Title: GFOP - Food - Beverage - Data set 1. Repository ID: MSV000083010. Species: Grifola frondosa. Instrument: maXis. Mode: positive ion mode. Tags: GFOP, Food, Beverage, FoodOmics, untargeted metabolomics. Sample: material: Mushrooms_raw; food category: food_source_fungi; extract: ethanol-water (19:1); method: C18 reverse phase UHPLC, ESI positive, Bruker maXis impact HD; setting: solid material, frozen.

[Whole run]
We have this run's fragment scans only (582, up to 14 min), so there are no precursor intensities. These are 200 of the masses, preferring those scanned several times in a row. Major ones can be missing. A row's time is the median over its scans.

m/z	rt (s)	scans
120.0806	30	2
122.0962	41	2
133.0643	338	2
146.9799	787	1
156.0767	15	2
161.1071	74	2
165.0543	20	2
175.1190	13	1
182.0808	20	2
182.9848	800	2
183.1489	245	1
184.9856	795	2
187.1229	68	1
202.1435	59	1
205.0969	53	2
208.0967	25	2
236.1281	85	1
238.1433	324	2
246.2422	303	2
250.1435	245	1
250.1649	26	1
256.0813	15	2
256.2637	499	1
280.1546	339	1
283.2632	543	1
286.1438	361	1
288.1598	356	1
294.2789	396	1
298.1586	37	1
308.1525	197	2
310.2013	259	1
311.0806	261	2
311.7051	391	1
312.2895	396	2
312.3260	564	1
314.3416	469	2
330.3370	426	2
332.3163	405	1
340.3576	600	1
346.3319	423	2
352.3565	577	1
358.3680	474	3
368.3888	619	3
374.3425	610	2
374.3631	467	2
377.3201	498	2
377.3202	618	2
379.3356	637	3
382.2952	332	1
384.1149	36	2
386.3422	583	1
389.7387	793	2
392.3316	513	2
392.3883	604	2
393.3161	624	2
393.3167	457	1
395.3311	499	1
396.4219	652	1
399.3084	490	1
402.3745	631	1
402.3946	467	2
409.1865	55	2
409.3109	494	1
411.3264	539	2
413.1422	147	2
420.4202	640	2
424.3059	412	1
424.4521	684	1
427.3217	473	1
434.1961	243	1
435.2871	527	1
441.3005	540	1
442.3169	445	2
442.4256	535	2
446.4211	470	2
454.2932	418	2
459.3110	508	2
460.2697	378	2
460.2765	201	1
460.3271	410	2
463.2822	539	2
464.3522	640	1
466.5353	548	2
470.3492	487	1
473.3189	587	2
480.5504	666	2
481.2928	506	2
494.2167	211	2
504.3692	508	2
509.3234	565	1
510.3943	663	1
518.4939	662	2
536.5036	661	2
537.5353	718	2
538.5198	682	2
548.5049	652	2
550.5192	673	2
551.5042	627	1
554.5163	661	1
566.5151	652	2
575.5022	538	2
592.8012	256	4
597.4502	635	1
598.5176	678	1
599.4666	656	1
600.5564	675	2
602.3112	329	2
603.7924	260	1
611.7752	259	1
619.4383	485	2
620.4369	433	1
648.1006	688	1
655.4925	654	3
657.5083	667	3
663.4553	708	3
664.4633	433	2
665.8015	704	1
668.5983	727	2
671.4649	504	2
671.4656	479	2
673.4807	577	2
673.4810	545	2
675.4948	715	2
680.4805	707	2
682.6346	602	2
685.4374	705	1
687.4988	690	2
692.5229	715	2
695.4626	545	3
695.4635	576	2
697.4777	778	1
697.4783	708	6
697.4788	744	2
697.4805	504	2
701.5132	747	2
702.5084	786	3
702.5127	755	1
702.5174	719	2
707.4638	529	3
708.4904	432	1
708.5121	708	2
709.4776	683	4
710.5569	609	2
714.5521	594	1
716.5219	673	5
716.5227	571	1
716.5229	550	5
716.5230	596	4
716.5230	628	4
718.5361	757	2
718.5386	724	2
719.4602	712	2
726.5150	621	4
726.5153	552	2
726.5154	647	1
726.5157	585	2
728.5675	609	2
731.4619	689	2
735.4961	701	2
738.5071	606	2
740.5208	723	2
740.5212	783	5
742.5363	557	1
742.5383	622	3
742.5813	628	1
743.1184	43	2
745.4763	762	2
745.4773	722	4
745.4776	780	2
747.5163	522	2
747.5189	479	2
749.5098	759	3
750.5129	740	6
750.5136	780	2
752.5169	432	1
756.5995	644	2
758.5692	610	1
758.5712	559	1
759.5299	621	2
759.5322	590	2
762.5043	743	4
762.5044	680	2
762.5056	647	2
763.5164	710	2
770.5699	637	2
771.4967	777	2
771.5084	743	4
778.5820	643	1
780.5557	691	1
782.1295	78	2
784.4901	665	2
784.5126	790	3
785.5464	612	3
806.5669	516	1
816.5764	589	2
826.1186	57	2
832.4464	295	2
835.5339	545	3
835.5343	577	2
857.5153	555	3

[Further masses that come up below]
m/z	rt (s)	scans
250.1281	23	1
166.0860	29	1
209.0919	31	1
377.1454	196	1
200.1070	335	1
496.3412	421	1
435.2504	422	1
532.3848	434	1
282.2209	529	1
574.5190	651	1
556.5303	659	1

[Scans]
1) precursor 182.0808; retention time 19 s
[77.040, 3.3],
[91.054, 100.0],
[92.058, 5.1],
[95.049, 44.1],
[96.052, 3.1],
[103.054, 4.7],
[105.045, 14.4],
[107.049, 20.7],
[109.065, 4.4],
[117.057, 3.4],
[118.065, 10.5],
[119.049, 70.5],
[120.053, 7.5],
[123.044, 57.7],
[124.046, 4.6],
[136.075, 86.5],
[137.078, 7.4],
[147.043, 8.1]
C9H11NO3, seen as [M+H]+. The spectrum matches Tyrosine, NC(Cc1ccc(O)cc1)C(=O)O (MSI level 2). Class: Carboxylic acids and derivatives.
Annotated peaks:
- 147.043 = C9H7O2+ loss of H2O + NH3
- 136.075 = C8H10NO+ tyrosine immonium
- 123.044 = C7H7O2+ loss of C2H5NO
- 119.049 = C8H7O+ loss of CH5NO2
- 118.065 = C8H8N+ loss of CH2O2 + H2O
- 109.065 = C7H9O+ (*Cc1ccc(O)cc1)
- 107.049 = C7H7O+ hydroxybenzyl
- 103.054 = C8H7+ loss of CH5NO3
- 95.049 = C6H7O+ (*c1ccc(O)cc1)
- 91.054 = C7H7+ benzyl/tropylium

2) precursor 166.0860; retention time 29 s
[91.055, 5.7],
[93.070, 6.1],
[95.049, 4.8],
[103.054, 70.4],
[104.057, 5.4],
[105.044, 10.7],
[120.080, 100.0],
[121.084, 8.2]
Phenylalanine, C9H11NO2, [M+H]+, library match (level 2). SMILES NC(Cc1ccccc1)C(=O)O. (Organic acids and derivatives / Carboxylic acids and derivatives).
Annotated peaks:
- 120.080 = C8H10N+ phenylalanine immonium
- 103.054 = C8H7+ loss of CH5NO2
- 95.049 = C6H7O+ loss of C3H5NO
- 93.070 = C7H9+ (*Cc1ccccc1)
- 91.055 = C7H7+ benzyl/tropylium

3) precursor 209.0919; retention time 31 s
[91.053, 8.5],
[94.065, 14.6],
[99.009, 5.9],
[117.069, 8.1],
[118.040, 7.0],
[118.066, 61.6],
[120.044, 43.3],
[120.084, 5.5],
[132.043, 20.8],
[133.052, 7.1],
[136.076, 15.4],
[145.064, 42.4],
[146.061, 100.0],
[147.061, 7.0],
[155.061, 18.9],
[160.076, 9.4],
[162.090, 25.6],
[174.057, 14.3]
[M+H]+ of C10H12N2O3. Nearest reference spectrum Kynurenine, Nc1ccccc1C(=O)CC(N)C(=O)O; the fit is partial, so an isomer is as likely.
Annotated peaks:
- 136.076 = C8H10NO+ loss of C2H3NO2
- 120.044 = C7H6NO+ loss of C3H7NO2
- 118.066 = C8H8N+ loss of C2H5NO3
- 94.065 = C6H8N+
- 91.053 = C7H7+

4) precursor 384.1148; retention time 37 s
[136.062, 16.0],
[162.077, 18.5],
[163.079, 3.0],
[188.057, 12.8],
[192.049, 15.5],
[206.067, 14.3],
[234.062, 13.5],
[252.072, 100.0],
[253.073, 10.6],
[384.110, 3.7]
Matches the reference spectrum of S-N6-succinyladenosine. Formula C14H17N5O8, ion [M+H]+, structure O=C(O)CC(Nc1ncnc2c1ncn2C1OC(CO)C(O)C1O)C(=O)O.
Annotated peaks:
- 206.067 = C8H8N5O2+
- 192.049 = C6H10NO6+
- 188.057 = C8H6N5O+
- 162.077 = C7H8N5+
- 136.062 = C5H6N5+ protonated adenine

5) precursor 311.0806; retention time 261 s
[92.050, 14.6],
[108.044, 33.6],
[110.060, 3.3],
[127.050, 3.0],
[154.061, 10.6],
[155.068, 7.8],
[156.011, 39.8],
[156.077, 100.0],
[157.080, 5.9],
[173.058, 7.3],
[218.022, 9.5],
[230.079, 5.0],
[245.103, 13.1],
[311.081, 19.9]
Likely Sulfadimethoxine, COc1cc(NS(=O)(=O)c2ccc(N)cc2)nc(OC)n1 (C12H14N4O4S, [M+H]+). (p = 0.79).
Possible structures for C12H14N4O4S [M+H]+ (probability):
- 79% Sulfadimethoxine, COc1cc(NS(=O)(=O)c2ccc(N)cc2)nc(OC)n1
- 9% sulphamoprine, COc1cc(OC)nc(NS(=O)(=O)c2ccc(N)cc2)n1
- 5% Sulfadoxine, COc1ncnc(NS(=O)(=O)c2ccc(N)cc2)c1OC
- 7% other
Annotated peaks:
- 311.081 = C12H15N4O4S+ precursor
- 245.103 = C12H13N4O2+ loss of H2O2S
- 218.022 = C6H8N3O4S+ (*S(=O)(=O)Nc1cc(OC)nc(OC)n1)
- 156.077 = C6H10N3O2+ (*Nc1cc(OC)nc(OC)n1)
- 156.011 = C6H6NO2S+ (*S(=O)(=O)c1ccc(N)cc1)
- 154.061 = C6H8N3O2+ (*Nc1cc(OC)nc(OC)n1)
- 108.044 = C6H6NO+
- 92.050 = C6H6N+ (*c1ccc(N)cc1)

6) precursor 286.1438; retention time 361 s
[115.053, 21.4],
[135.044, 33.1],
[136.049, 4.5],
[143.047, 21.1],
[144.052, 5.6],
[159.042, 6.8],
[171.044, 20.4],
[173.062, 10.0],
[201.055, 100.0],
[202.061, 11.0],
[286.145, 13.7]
Piperine, C17H19NO3, [M+H]+, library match (level 2). SMILES N1(C(=O)C=CC=Cc2ccc3c(c2)OCO3)CCCCC1. Belongs to Alkaloids and derivatives.
Annotated peaks:
- 286.145 = C17H20NO3+ precursor
- 201.055 = C12H9O3+ (*C(=O)C=CC=Cc1ccc2c(c1)OCO2)
- 171.044 = C11H7O2+
- 135.044 = C8H7O2+

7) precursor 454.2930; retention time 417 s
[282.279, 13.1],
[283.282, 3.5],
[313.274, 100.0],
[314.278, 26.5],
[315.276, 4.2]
LPE 16:0, C21H44NO7P, [M+H]+; lysophosphatidylethanolamine by its class-specific fragments.
Annotated peaks:
- 313.274 = C19H37O3+
- 282.279 = C18H36NO+

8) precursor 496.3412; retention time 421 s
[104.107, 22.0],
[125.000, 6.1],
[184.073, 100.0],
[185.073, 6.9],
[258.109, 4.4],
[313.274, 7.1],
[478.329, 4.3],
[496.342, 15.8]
[M+H]+ of LPC 16:0, C24H50NO7P (rule-based lipid annotation).
Annotated peaks:
- 496.342 = C24H51NO7P+ precursor
- 478.329 = C24H49NO6P+ loss of H2O
- 313.274 = C19H37O3+
- 258.109 = C8H21NO6P+
- 184.073 = C5H15NO4P+
- 125.000 = C2H6O4P+
- 104.107 = C5H14NO+

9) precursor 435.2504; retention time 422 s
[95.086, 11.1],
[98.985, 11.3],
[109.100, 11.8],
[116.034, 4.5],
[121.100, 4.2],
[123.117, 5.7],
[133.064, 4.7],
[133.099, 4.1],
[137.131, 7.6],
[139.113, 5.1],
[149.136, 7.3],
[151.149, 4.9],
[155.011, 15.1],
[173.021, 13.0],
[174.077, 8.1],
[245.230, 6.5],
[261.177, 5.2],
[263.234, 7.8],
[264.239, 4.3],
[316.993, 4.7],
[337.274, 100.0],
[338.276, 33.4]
A weak lead: LPA 18:2, C21H39O7P, [M+H]+. This scan alone may not settle the call. (p = 0.61).
Annotated peaks:
- 337.274 = C21H37O3+ loss of H3PO4
- 173.021 = C3H10O6P+
- 155.011 = C3H8O5P+
- 151.149 = C11H19+
- 133.064 = C9H9O+
- 123.117 = C9H15+
- 121.100 = C9H13+
- 98.985 = H4O4P+
- 95.086 = C7H11+

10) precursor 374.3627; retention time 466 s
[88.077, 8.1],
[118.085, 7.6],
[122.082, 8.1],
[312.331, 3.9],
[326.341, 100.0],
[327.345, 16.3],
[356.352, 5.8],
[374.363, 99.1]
[M+H]+ of C22H47NO3; a weak lead is N,N-bis(2-hydroxyethyl)octadecan-1-amine oxide, CCCCCCCCCCCCCCCCCC[N+]([O-])(CCO)CCO or something close to it. (p = 0.65). Likely class: Organonitrogen compounds.
Annotated peaks:
- 374.363 = C22H48NO3+ precursor
- 356.352 = C22H46NO2+ loss of H2O
- 326.341 = C21H44NO+ loss of CH4O2
- 122.082 = C4H12NO3+
- 118.085 = C5H12NO2+

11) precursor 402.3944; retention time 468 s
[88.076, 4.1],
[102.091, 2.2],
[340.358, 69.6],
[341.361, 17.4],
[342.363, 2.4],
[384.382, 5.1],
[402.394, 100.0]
[M+H]+ of C24H51NO3; a weak lead is 2-[2-(2-hydroxyethoxy)ethyl-octadecylamino]ethanol, CCCCCCCCCCCCCCCCCCN(CCO)CCOCCO or something close to it. (p = 0.70). Likely class: Organonitrogen compounds.
Annotated peaks:
- 402.394 = C24H52NO3+ precursor
- 384.382 = C24H50NO2+ loss of H2O
- 340.358 = C22H46NO+ loss of C2H6O2
- 88.076 = C4H10NO+

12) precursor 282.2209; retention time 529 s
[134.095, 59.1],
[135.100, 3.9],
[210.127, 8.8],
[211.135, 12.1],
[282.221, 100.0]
Tentatively N-phenyl-4-(2,4,4-trimethylpentan-2-yl)aniline, CC(C)(C)CC(C)(C)c1ccc(Nc2ccccc2)cc1 (C20H27N, [M+H]+). (p = 0.58). Likely class: Benzene and substituted derivatives.
Possible structures for C20H27N [M+H]+ (probability):
- 58% N-phenyl-4-(2,4,4-trimethylpentan-2-yl)aniline, CC(C)(C)CC(C)(C)c1ccc(Nc2ccccc2)cc1
- 10% DBDPA, CC(C)(C)c1ccc(Nc2ccc(C(C)(C)C)cc2)cc1
- 6% 4-(2-methylheptan-2-yl)-N-phenylaniline, CCCCCC(C)(C)c1ccc(Nc2ccccc2)cc1
- 26% other
Annotated peaks:
- 282.221 = C20H28N+ precursor
- 211.135 = C15H17N+•
- 210.127 = C15H16N+ loss of C5H12
- 134.095 = C9H12N+

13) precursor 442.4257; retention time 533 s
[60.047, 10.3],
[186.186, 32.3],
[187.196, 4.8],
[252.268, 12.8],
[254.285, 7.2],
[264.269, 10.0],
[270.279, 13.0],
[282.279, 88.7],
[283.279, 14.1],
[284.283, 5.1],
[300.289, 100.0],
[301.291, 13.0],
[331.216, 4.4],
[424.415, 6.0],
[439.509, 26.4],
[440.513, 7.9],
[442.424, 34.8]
Probably Cer 27:0;O2, C27H55NO3, as [M+H]+. (p = 0.72).
Annotated peaks:
- 442.424 = C27H56NO3+ precursor
- 424.415 = C27H54NO2+ loss of H2O
- 300.289 = C18H38NO2+
- 282.279 = C18H36NO+
- 270.279 = C17H36NO+
- 254.285 = C17H36N+
- 252.268 = C17H34N+
- 186.186 = C11H24NO+

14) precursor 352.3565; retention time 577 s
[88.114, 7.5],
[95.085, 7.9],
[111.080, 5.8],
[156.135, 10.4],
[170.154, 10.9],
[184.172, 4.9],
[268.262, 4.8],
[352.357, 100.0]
[M+H]+ of C23H45NO; a weak lead is amylamine-C18:1, CCCCCCCCC=CCCCCCCCC(=O)NCCCCC or something close to it.

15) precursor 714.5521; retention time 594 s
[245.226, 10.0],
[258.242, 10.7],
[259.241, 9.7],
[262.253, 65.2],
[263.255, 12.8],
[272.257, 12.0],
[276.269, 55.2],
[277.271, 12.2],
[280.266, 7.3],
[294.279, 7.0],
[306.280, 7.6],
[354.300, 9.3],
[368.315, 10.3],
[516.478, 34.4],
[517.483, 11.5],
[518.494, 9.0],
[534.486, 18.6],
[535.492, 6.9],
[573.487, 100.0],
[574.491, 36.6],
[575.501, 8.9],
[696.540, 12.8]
A weak lead: HexCer 34:2;O3, C40H75NO9, [M+H]+. This scan alone may not settle the call. (p = 0.88).
Annotated peaks:
- 696.540 = C40H74NO8+ loss of H2O
- 575.501 = C37H67O4+
- 573.487 = C37H65O4+
- 534.486 = C34H64NO3+
- 518.494 = C34H64NO2+
- 516.478 = C34H62NO2+
- 368.315 = C22H42NO3+
- 354.300 = C21H40NO3+
- 306.280 = C20H36NO+
- 294.279 = C19H36NO+
- 276.269 = C19H34N+
- 272.257 = C16H34NO2+
- 262.253 = C18H32N+
- 259.241 = C19H31+
- 258.242 = C15H32NO2+
- 245.226 = C18H29+

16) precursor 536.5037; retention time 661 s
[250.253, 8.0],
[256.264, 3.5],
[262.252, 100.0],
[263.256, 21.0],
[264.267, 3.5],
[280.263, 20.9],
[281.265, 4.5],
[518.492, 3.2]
A weak lead: Cer 34:2;O2, C34H65NO3, [M+H]+. (p = 0.54).
Annotated peaks:
- 280.263 = C18H34NO+
- 262.252 = C18H32N+
- 250.253 = C17H32N+

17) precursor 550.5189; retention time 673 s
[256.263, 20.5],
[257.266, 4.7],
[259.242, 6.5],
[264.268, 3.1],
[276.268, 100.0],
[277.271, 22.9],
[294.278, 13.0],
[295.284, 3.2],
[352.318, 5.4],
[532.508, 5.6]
A weak lead: Cer 35:2;O2, C35H67NO3, [M+H]+. (p = 0.51).
Annotated peaks:
- 532.508 = C35H66NO2+ loss of H2O
- 294.278 = C19H36NO+
- 276.268 = C19H34N+
- 259.242 = C19H31+
- 256.263 = C16H34NO+

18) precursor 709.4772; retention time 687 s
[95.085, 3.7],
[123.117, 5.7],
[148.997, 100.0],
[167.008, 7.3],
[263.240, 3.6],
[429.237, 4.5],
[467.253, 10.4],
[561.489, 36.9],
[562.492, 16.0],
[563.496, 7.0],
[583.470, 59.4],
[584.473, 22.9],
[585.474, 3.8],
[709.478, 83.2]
Likely CCCCCC=CCC=CCCCCCCCC(=O)OC(COC(=O)CCCCCCCCCCCCCC)COP(=O)(O)OCC or a close isomer (C38H71O8P, [M+Na]+). (p = 0.72). Likely class: Glycerophospholipids. This ion alone may not settle the call.
Annotated peaks:
- 709.478 = C38H71NaO8P+ precursor
- 561.489 = C36H65O4+
- 467.253 = C23H41NaO6P+
- 167.008 = C2H9NaO5P+
- 148.997 = C2H7NaO4P+
- 123.117 = C9H15+

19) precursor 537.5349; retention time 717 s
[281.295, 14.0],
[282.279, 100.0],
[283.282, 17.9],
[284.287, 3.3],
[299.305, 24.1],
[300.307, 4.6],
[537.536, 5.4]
[M+H]+ of C34H68N2O2; a weak lead is N-[2-(hexadecanoylamino)ethyl]hexadecanamide, CCCCCCCCCCCCCCCC(=O)NCCNC(=O)CCCCCCCCCCCCCCC or something close to it. (p = 0.68). Likely class: Fatty Acyls.
Annotated peaks:
- 537.536 = C34H69N2O2+ precursor
- 299.305 = C18H39N2O+
- 282.279 = C18H36NO+
- 281.295 = C18H37N2+

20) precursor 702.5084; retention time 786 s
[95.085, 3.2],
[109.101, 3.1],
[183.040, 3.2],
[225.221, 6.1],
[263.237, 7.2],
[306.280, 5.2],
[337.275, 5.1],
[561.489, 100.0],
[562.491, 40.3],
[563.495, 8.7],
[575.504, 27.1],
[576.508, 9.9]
[M+H]+ of PE 33:2, C38H72NO8P (rule-based lipid annotation).
Annotated peaks:
- 575.504 = C37H67O4+
- 561.489 = C36H65O4+
- 337.275 = C21H37O3+
- 306.280 = C20H36NO+
- 263.237 = C18H31O+
- 225.221 = C15H29O+

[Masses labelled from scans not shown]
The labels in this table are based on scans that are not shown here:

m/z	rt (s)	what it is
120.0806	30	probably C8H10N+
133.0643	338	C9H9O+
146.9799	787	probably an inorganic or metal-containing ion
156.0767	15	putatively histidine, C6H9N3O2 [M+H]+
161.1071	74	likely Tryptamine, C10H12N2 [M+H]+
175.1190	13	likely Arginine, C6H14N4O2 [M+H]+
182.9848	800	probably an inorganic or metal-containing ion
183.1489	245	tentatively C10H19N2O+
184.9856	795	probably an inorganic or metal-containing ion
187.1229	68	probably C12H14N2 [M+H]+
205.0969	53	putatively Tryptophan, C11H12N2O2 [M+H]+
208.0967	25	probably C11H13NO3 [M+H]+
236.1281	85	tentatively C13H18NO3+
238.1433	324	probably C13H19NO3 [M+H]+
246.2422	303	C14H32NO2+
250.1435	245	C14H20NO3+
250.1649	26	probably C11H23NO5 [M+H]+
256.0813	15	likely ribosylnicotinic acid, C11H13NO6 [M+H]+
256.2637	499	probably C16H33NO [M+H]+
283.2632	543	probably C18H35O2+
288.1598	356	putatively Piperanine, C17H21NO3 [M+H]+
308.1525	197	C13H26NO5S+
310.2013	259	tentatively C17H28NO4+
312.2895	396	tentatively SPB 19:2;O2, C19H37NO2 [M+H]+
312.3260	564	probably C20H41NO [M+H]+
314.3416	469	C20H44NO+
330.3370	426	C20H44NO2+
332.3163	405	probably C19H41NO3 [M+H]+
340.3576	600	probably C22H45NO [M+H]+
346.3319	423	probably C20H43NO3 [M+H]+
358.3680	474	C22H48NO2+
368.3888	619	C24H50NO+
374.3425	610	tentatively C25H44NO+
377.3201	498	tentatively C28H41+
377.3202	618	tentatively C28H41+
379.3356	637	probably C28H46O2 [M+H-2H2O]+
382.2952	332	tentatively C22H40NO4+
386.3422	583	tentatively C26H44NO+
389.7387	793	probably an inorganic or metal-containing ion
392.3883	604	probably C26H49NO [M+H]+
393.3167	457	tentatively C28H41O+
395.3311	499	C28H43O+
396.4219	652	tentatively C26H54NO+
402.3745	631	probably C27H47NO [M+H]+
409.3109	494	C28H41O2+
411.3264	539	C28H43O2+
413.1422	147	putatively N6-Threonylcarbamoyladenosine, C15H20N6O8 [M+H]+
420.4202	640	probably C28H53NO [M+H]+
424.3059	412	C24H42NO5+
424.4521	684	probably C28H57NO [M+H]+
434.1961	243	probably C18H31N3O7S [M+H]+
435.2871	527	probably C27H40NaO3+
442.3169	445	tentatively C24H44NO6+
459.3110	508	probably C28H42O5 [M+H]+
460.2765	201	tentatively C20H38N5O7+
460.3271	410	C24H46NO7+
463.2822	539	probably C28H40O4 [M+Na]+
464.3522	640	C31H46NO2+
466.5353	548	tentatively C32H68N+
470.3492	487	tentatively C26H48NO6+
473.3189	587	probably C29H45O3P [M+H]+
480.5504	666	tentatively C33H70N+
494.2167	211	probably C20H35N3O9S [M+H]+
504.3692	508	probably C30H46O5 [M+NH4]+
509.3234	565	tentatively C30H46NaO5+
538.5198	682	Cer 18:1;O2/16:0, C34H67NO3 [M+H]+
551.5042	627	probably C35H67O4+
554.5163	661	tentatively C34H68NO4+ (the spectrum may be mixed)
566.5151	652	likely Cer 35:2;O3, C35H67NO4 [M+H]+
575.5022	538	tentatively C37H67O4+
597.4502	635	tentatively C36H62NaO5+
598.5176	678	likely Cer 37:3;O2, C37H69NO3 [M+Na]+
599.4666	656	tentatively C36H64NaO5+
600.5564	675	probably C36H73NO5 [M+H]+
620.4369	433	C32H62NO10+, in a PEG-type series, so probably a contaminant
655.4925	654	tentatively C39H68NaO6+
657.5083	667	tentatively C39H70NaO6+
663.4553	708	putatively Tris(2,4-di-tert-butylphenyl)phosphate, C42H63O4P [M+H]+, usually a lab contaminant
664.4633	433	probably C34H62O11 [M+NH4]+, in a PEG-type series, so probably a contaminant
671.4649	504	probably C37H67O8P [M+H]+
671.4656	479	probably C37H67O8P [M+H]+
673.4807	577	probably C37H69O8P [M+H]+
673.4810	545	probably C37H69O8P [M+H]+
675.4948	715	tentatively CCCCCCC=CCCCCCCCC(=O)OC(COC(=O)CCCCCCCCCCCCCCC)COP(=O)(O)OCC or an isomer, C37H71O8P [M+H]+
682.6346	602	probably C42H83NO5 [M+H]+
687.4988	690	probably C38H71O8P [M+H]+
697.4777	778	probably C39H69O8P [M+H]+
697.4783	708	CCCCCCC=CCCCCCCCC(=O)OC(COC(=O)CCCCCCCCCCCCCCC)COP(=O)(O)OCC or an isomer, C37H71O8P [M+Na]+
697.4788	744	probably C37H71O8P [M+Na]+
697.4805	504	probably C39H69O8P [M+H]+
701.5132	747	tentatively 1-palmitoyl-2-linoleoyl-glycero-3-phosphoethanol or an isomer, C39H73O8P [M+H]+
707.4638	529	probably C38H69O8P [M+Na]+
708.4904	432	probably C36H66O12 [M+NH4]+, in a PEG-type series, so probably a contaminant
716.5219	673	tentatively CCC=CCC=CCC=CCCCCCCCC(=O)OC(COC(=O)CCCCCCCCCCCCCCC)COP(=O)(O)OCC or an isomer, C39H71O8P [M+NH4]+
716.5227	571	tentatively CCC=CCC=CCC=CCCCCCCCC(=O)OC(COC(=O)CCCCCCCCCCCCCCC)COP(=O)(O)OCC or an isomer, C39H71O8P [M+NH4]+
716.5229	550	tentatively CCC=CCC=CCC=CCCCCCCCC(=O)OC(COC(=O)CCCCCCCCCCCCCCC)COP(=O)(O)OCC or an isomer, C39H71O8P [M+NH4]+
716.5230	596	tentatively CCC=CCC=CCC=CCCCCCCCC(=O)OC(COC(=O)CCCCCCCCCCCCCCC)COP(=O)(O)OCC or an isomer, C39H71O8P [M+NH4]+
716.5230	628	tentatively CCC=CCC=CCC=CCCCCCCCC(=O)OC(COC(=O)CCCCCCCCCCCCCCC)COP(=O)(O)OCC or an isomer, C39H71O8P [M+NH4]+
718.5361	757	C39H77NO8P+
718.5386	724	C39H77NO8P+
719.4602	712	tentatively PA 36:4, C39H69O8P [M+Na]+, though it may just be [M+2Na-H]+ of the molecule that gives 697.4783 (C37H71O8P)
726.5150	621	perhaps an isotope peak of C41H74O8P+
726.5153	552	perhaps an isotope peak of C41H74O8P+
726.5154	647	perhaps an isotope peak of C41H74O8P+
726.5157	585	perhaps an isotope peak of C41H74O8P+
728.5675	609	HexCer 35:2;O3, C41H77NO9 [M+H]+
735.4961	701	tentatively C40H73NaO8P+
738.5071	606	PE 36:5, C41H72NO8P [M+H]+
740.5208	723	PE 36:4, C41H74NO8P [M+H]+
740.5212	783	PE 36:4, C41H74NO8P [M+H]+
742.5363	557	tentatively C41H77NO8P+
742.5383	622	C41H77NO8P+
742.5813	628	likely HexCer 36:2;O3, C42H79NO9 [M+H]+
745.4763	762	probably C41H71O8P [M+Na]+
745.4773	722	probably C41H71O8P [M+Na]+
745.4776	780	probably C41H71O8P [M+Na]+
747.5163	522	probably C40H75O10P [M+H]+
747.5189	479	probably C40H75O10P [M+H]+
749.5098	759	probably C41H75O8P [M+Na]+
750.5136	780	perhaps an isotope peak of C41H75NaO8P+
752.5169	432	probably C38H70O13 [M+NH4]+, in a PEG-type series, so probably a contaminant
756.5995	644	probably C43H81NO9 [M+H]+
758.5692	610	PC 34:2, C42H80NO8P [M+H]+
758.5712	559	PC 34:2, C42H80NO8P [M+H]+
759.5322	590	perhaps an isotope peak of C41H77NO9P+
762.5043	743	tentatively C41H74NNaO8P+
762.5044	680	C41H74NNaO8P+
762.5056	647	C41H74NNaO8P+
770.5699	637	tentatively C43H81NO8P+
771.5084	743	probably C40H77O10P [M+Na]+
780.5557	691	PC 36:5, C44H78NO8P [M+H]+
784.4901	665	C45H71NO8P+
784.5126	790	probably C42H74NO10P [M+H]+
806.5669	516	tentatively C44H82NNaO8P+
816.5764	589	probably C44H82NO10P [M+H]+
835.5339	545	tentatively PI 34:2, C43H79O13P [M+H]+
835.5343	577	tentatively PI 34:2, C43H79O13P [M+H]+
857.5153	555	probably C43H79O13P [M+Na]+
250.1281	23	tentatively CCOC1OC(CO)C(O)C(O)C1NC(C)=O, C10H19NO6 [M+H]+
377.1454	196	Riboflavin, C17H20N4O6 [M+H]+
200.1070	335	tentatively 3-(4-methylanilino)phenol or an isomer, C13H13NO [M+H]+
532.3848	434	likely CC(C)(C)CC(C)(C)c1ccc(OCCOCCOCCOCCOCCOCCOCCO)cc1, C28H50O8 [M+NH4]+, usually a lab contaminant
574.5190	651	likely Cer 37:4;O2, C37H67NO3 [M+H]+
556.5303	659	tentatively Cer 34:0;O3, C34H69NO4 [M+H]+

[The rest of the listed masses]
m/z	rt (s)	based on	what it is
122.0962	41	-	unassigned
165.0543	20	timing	probably [M+H-NH3]+ of the molecule that gives 182.0808 (putatively Tyrosine)
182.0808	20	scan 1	putatively Tyrosine, C9H11NO3 [M+H]+
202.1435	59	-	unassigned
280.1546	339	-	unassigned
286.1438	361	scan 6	putatively Piperine, C17H19NO3 [M+H]+
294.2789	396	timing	probably [M+H-H2O]+ of the molecule that gives 312.2895 (tentatively SPB 19:2;O2)
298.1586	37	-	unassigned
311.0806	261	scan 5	likely Sulfadimethoxine, C12H14N4O4S [M+H]+, often an added standard
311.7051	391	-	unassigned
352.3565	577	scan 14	tentatively amylamine-C18:1 or an isomer, C23H45NO [M+H]+, usually a lab contaminant
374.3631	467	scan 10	tentatively N,N-bis(2-hydroxyethyl)octadecan-1-amine oxide or an isomer, C22H47NO3 [M+H]+, usually a lab contaminant
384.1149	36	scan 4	putatively S-N6-succinyladenosine, C14H17N5O8 [M+H]+
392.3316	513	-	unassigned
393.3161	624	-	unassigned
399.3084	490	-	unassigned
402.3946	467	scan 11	tentatively 2-[2-(2-hydroxyethoxy)ethyl-octadecylamino]ethanol or an isomer, C24H51NO3 [M+H]+, usually a lab contaminant
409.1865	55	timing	probably [2M+H]+ of the molecule that gives 205.0969 (putatively Tryptophan)
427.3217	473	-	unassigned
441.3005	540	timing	probably [M+H]+ of the molecule that gives 463.2822 (C28H40O4)
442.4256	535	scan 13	likely Cer 27:0;O2, C27H55NO3 [M+H]+
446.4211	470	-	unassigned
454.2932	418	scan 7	LPE 16:0, C21H44NO7P [M+H]+
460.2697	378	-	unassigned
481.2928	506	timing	probably [M+Na]+ of the molecule that gives 459.3110 (C28H42O5)
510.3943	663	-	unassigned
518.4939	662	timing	probably [M+H-H2O]+ of the molecule that gives 536.5036 (tentatively Cer 34:2;O2)
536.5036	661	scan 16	tentatively Cer 34:2;O2, C34H65NO3 [M+H]+
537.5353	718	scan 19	tentatively N-[2-(hexadecanoylamino)ethyl]hexadecanamide or an isomer, C34H68N2O2 [M+H]+, usually a lab contaminant
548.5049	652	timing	probably [M+H-H2O]+ of the molecule that gives 566.5151 (likely Cer 35:2;O3)
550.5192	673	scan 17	tentatively Cer 35:2;O2, C35H67NO3 [M+H]+
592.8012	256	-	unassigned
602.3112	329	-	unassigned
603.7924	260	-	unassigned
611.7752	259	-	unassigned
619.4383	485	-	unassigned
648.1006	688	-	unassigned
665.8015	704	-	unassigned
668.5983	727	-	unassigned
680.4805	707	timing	probably [M+NH4]+ of the molecule that gives 663.4553 (putatively Tris(2,4-di-tert-butylphenyl)phosphate), usually a lab contaminant
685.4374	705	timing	probably [M+Na]+ of the molecule that gives 663.4553 (putatively Tris(2,4-di-tert-butylphenyl)phosphate), usually a lab contaminant
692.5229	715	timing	probably [M+NH4]+ of the molecule that gives 675.4948 (C37H71O8P)
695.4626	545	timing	probably [M+Na]+ of the molecule that gives 673.4810 (C37H69O8P)
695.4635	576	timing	probably [M+Na]+ of the molecule that gives 673.4807 (C37H69O8P)
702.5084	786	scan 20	PE 33:2, C38H72NO8P [M+H]+
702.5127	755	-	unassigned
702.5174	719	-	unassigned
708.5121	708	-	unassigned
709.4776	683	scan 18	likely CCCCCC=CCC=CCCCCCCCC(=O)OC(COC(=O)CCCCCCCCCCCCCC)COP(=O)(O)OCC or an isomer, C38H71O8P [M+Na]+
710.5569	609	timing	probably [M+H-H2O]+ of the molecule that gives 728.5675 (HexCer 35:2;O3)
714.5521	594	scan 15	tentatively HexCer 34:2;O3, C40H75NO9 [M+H]+
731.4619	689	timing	probably [M+2Na-H]+ of the molecule that gives 687.4988 (C38H71O8P)
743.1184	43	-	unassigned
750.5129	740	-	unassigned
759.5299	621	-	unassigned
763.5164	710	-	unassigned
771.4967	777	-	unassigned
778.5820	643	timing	probably [M+Na]+ of the molecule that gives 756.5995 (C43H81NO9)
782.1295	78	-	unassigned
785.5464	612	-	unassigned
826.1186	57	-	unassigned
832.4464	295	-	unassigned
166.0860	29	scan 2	putatively Phenylalanine, C9H11NO2 [M+H]+
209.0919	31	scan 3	tentatively Kynurenine or an isomer, C10H12N2O3 [M+H]+
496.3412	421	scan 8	LPC 16:0, C24H50NO7P [M+H]+
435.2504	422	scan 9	tentatively LPA 18:2, C21H39O7P [M+H]+
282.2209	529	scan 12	tentatively N-phenyl-4-(2,4,4-trimethylpentan-2-yl)aniline, C20H27N [M+H]+, usually a lab contaminant

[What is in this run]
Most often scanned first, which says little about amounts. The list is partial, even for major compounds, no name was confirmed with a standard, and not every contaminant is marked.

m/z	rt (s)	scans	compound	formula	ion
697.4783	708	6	CCCCCCC=CCCCCCCCC(=O)OC(COC(=O)CCCCCCCCCCCCCCC)COP(=O)(O)OCC or an isomer	C37H71O8P	[M+Na]+
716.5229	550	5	tentatively CCC=CCC=CCC=CCCCCCCCC(=O)OC(COC(=O)CCCCCCCCCCCCCCC)COP(=O)(O)OCC or an isomer	C39H71O8P	[M+NH4]+
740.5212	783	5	PE 36:4	C41H74NO8P	[M+H]+
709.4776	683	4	likely CCCCCC=CCC=CCCCCCCCC(=O)OC(COC(=O)CCCCCCCCCCCCCC)COP(=O)(O)OCC or an isomer	C38H71O8P	[M+Na]+
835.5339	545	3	tentatively PI 34:2	C43H79O13P	[M+H]+
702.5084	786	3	PE 33:2	C38H72NO8P	[M+H]+
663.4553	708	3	putatively Tris(2,4-di-tert-butylphenyl)phosphate, usually a lab contaminant	C42H63O4P	[M+H]+
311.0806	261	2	likely Sulfadimethoxine, often an added standard	C12H14N4O4S	[M+H]+
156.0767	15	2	putatively histidine	C6H9N3O2	[M+H]+
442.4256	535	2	likely Cer 27:0;O2	C27H55NO3	[M+H]+
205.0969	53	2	putatively Tryptophan	C11H12N2O2	[M+H]+
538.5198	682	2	Cer 18:1;O2/16:0	C34H67NO3	[M+H]+
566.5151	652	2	likely Cer 35:2;O3	C35H67NO4	[M+H]+
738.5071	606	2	PE 36:5	C41H72NO8P	[M+H]+
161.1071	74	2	likely Tryptamine	C10H12N2	[M+H]+
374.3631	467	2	tentatively N,N-bis(2-hydroxyethyl)octadecan-1-amine oxide or an isomer, usually a lab contaminant	C22H47NO3	[M+H]+
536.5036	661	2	tentatively Cer 34:2;O2	C34H65NO3	[M+H]+
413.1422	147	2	putatively N6-Threonylcarbamoyladenosine	C15H20N6O8	[M+H]+
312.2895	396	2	tentatively SPB 19:2;O2	C19H37NO2	[M+H]+
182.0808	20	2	putatively Tyrosine	C9H11NO3	[M+H]+
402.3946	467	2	tentatively 2-[2-(2-hydroxyethoxy)ethyl-octadecylamino]ethanol or an isomer, usually a lab contaminant	C24H51NO3	[M+H]+
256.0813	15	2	likely ribosylnicotinic acid	C11H13NO6	[M+H]+
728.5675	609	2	HexCer 35:2;O3	C41H77NO9	[M+H]+
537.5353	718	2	tentatively N-[2-(hexadecanoylamino)ethyl]hexadecanamide or an isomer, usually a lab contaminant	C34H68N2O2	[M+H]+
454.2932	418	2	LPE 16:0	C21H44NO7P	[M+H]+
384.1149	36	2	putatively S-N6-succinyladenosine	C14H17N5O8	[M+H]+
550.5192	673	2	tentatively Cer 35:2;O2	C35H67NO3	[M+H]+
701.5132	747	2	tentatively 1-palmitoyl-2-linoleoyl-glycero-3-phosphoethanol or an isomer	C39H73O8P	[M+H]+
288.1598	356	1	putatively Piperanine	C17H21NO3	[M+H]+
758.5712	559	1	PC 34:2	C42H80NO8P	[M+H]+
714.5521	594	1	tentatively HexCer 34:2;O3	C40H75NO9	[M+H]+
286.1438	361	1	putatively Piperine	C17H19NO3	[M+H]+
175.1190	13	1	likely Arginine	C6H14N4O2	[M+H]+
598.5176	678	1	likely Cer 37:3;O2	C37H69NO3	[M+Na]+
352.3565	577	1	tentatively amylamine-C18:1 or an isomer, usually a lab contaminant	C23H45NO	[M+H]+
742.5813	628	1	likely HexCer 36:2;O3	C42H79NO9	[M+H]+
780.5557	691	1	PC 36:5	C44H78NO8P	[M+H]+
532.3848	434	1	likely CC(C)(C)CC(C)(C)c1ccc(OCCOCCOCCOCCOCCOCCOCCO)cc1, usually a lab contaminant	C28H50O8	[M+NH4]+
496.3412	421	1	LPC 16:0	C24H50NO7P	[M+H]+
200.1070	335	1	tentatively 3-(4-methylanilino)phenol or an isomer	C13H13NO	[M+H]+
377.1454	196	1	Riboflavin	C17H20N4O6	[M+H]+
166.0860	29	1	putatively Phenylalanine	C9H11NO2	[M+H]+
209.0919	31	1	tentatively Kynurenine or an isomer	C10H12N2O3	[M+H]+
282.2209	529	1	tentatively N-phenyl-4-(2,4,4-trimethylpentan-2-yl)aniline, usually a lab contaminant	C20H27N	[M+H]+
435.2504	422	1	tentatively LPA 18:2	C21H39O7P	[M+H]+
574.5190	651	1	likely Cer 37:4;O2	C37H67NO3	[M+H]+
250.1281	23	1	tentatively CCOC1OC(CO)C(O)C(O)C1NC(C)=O	C10H19NO6	[M+H]+
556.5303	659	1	tentatively Cer 34:0;O3	C34H69NO4	[M+H]+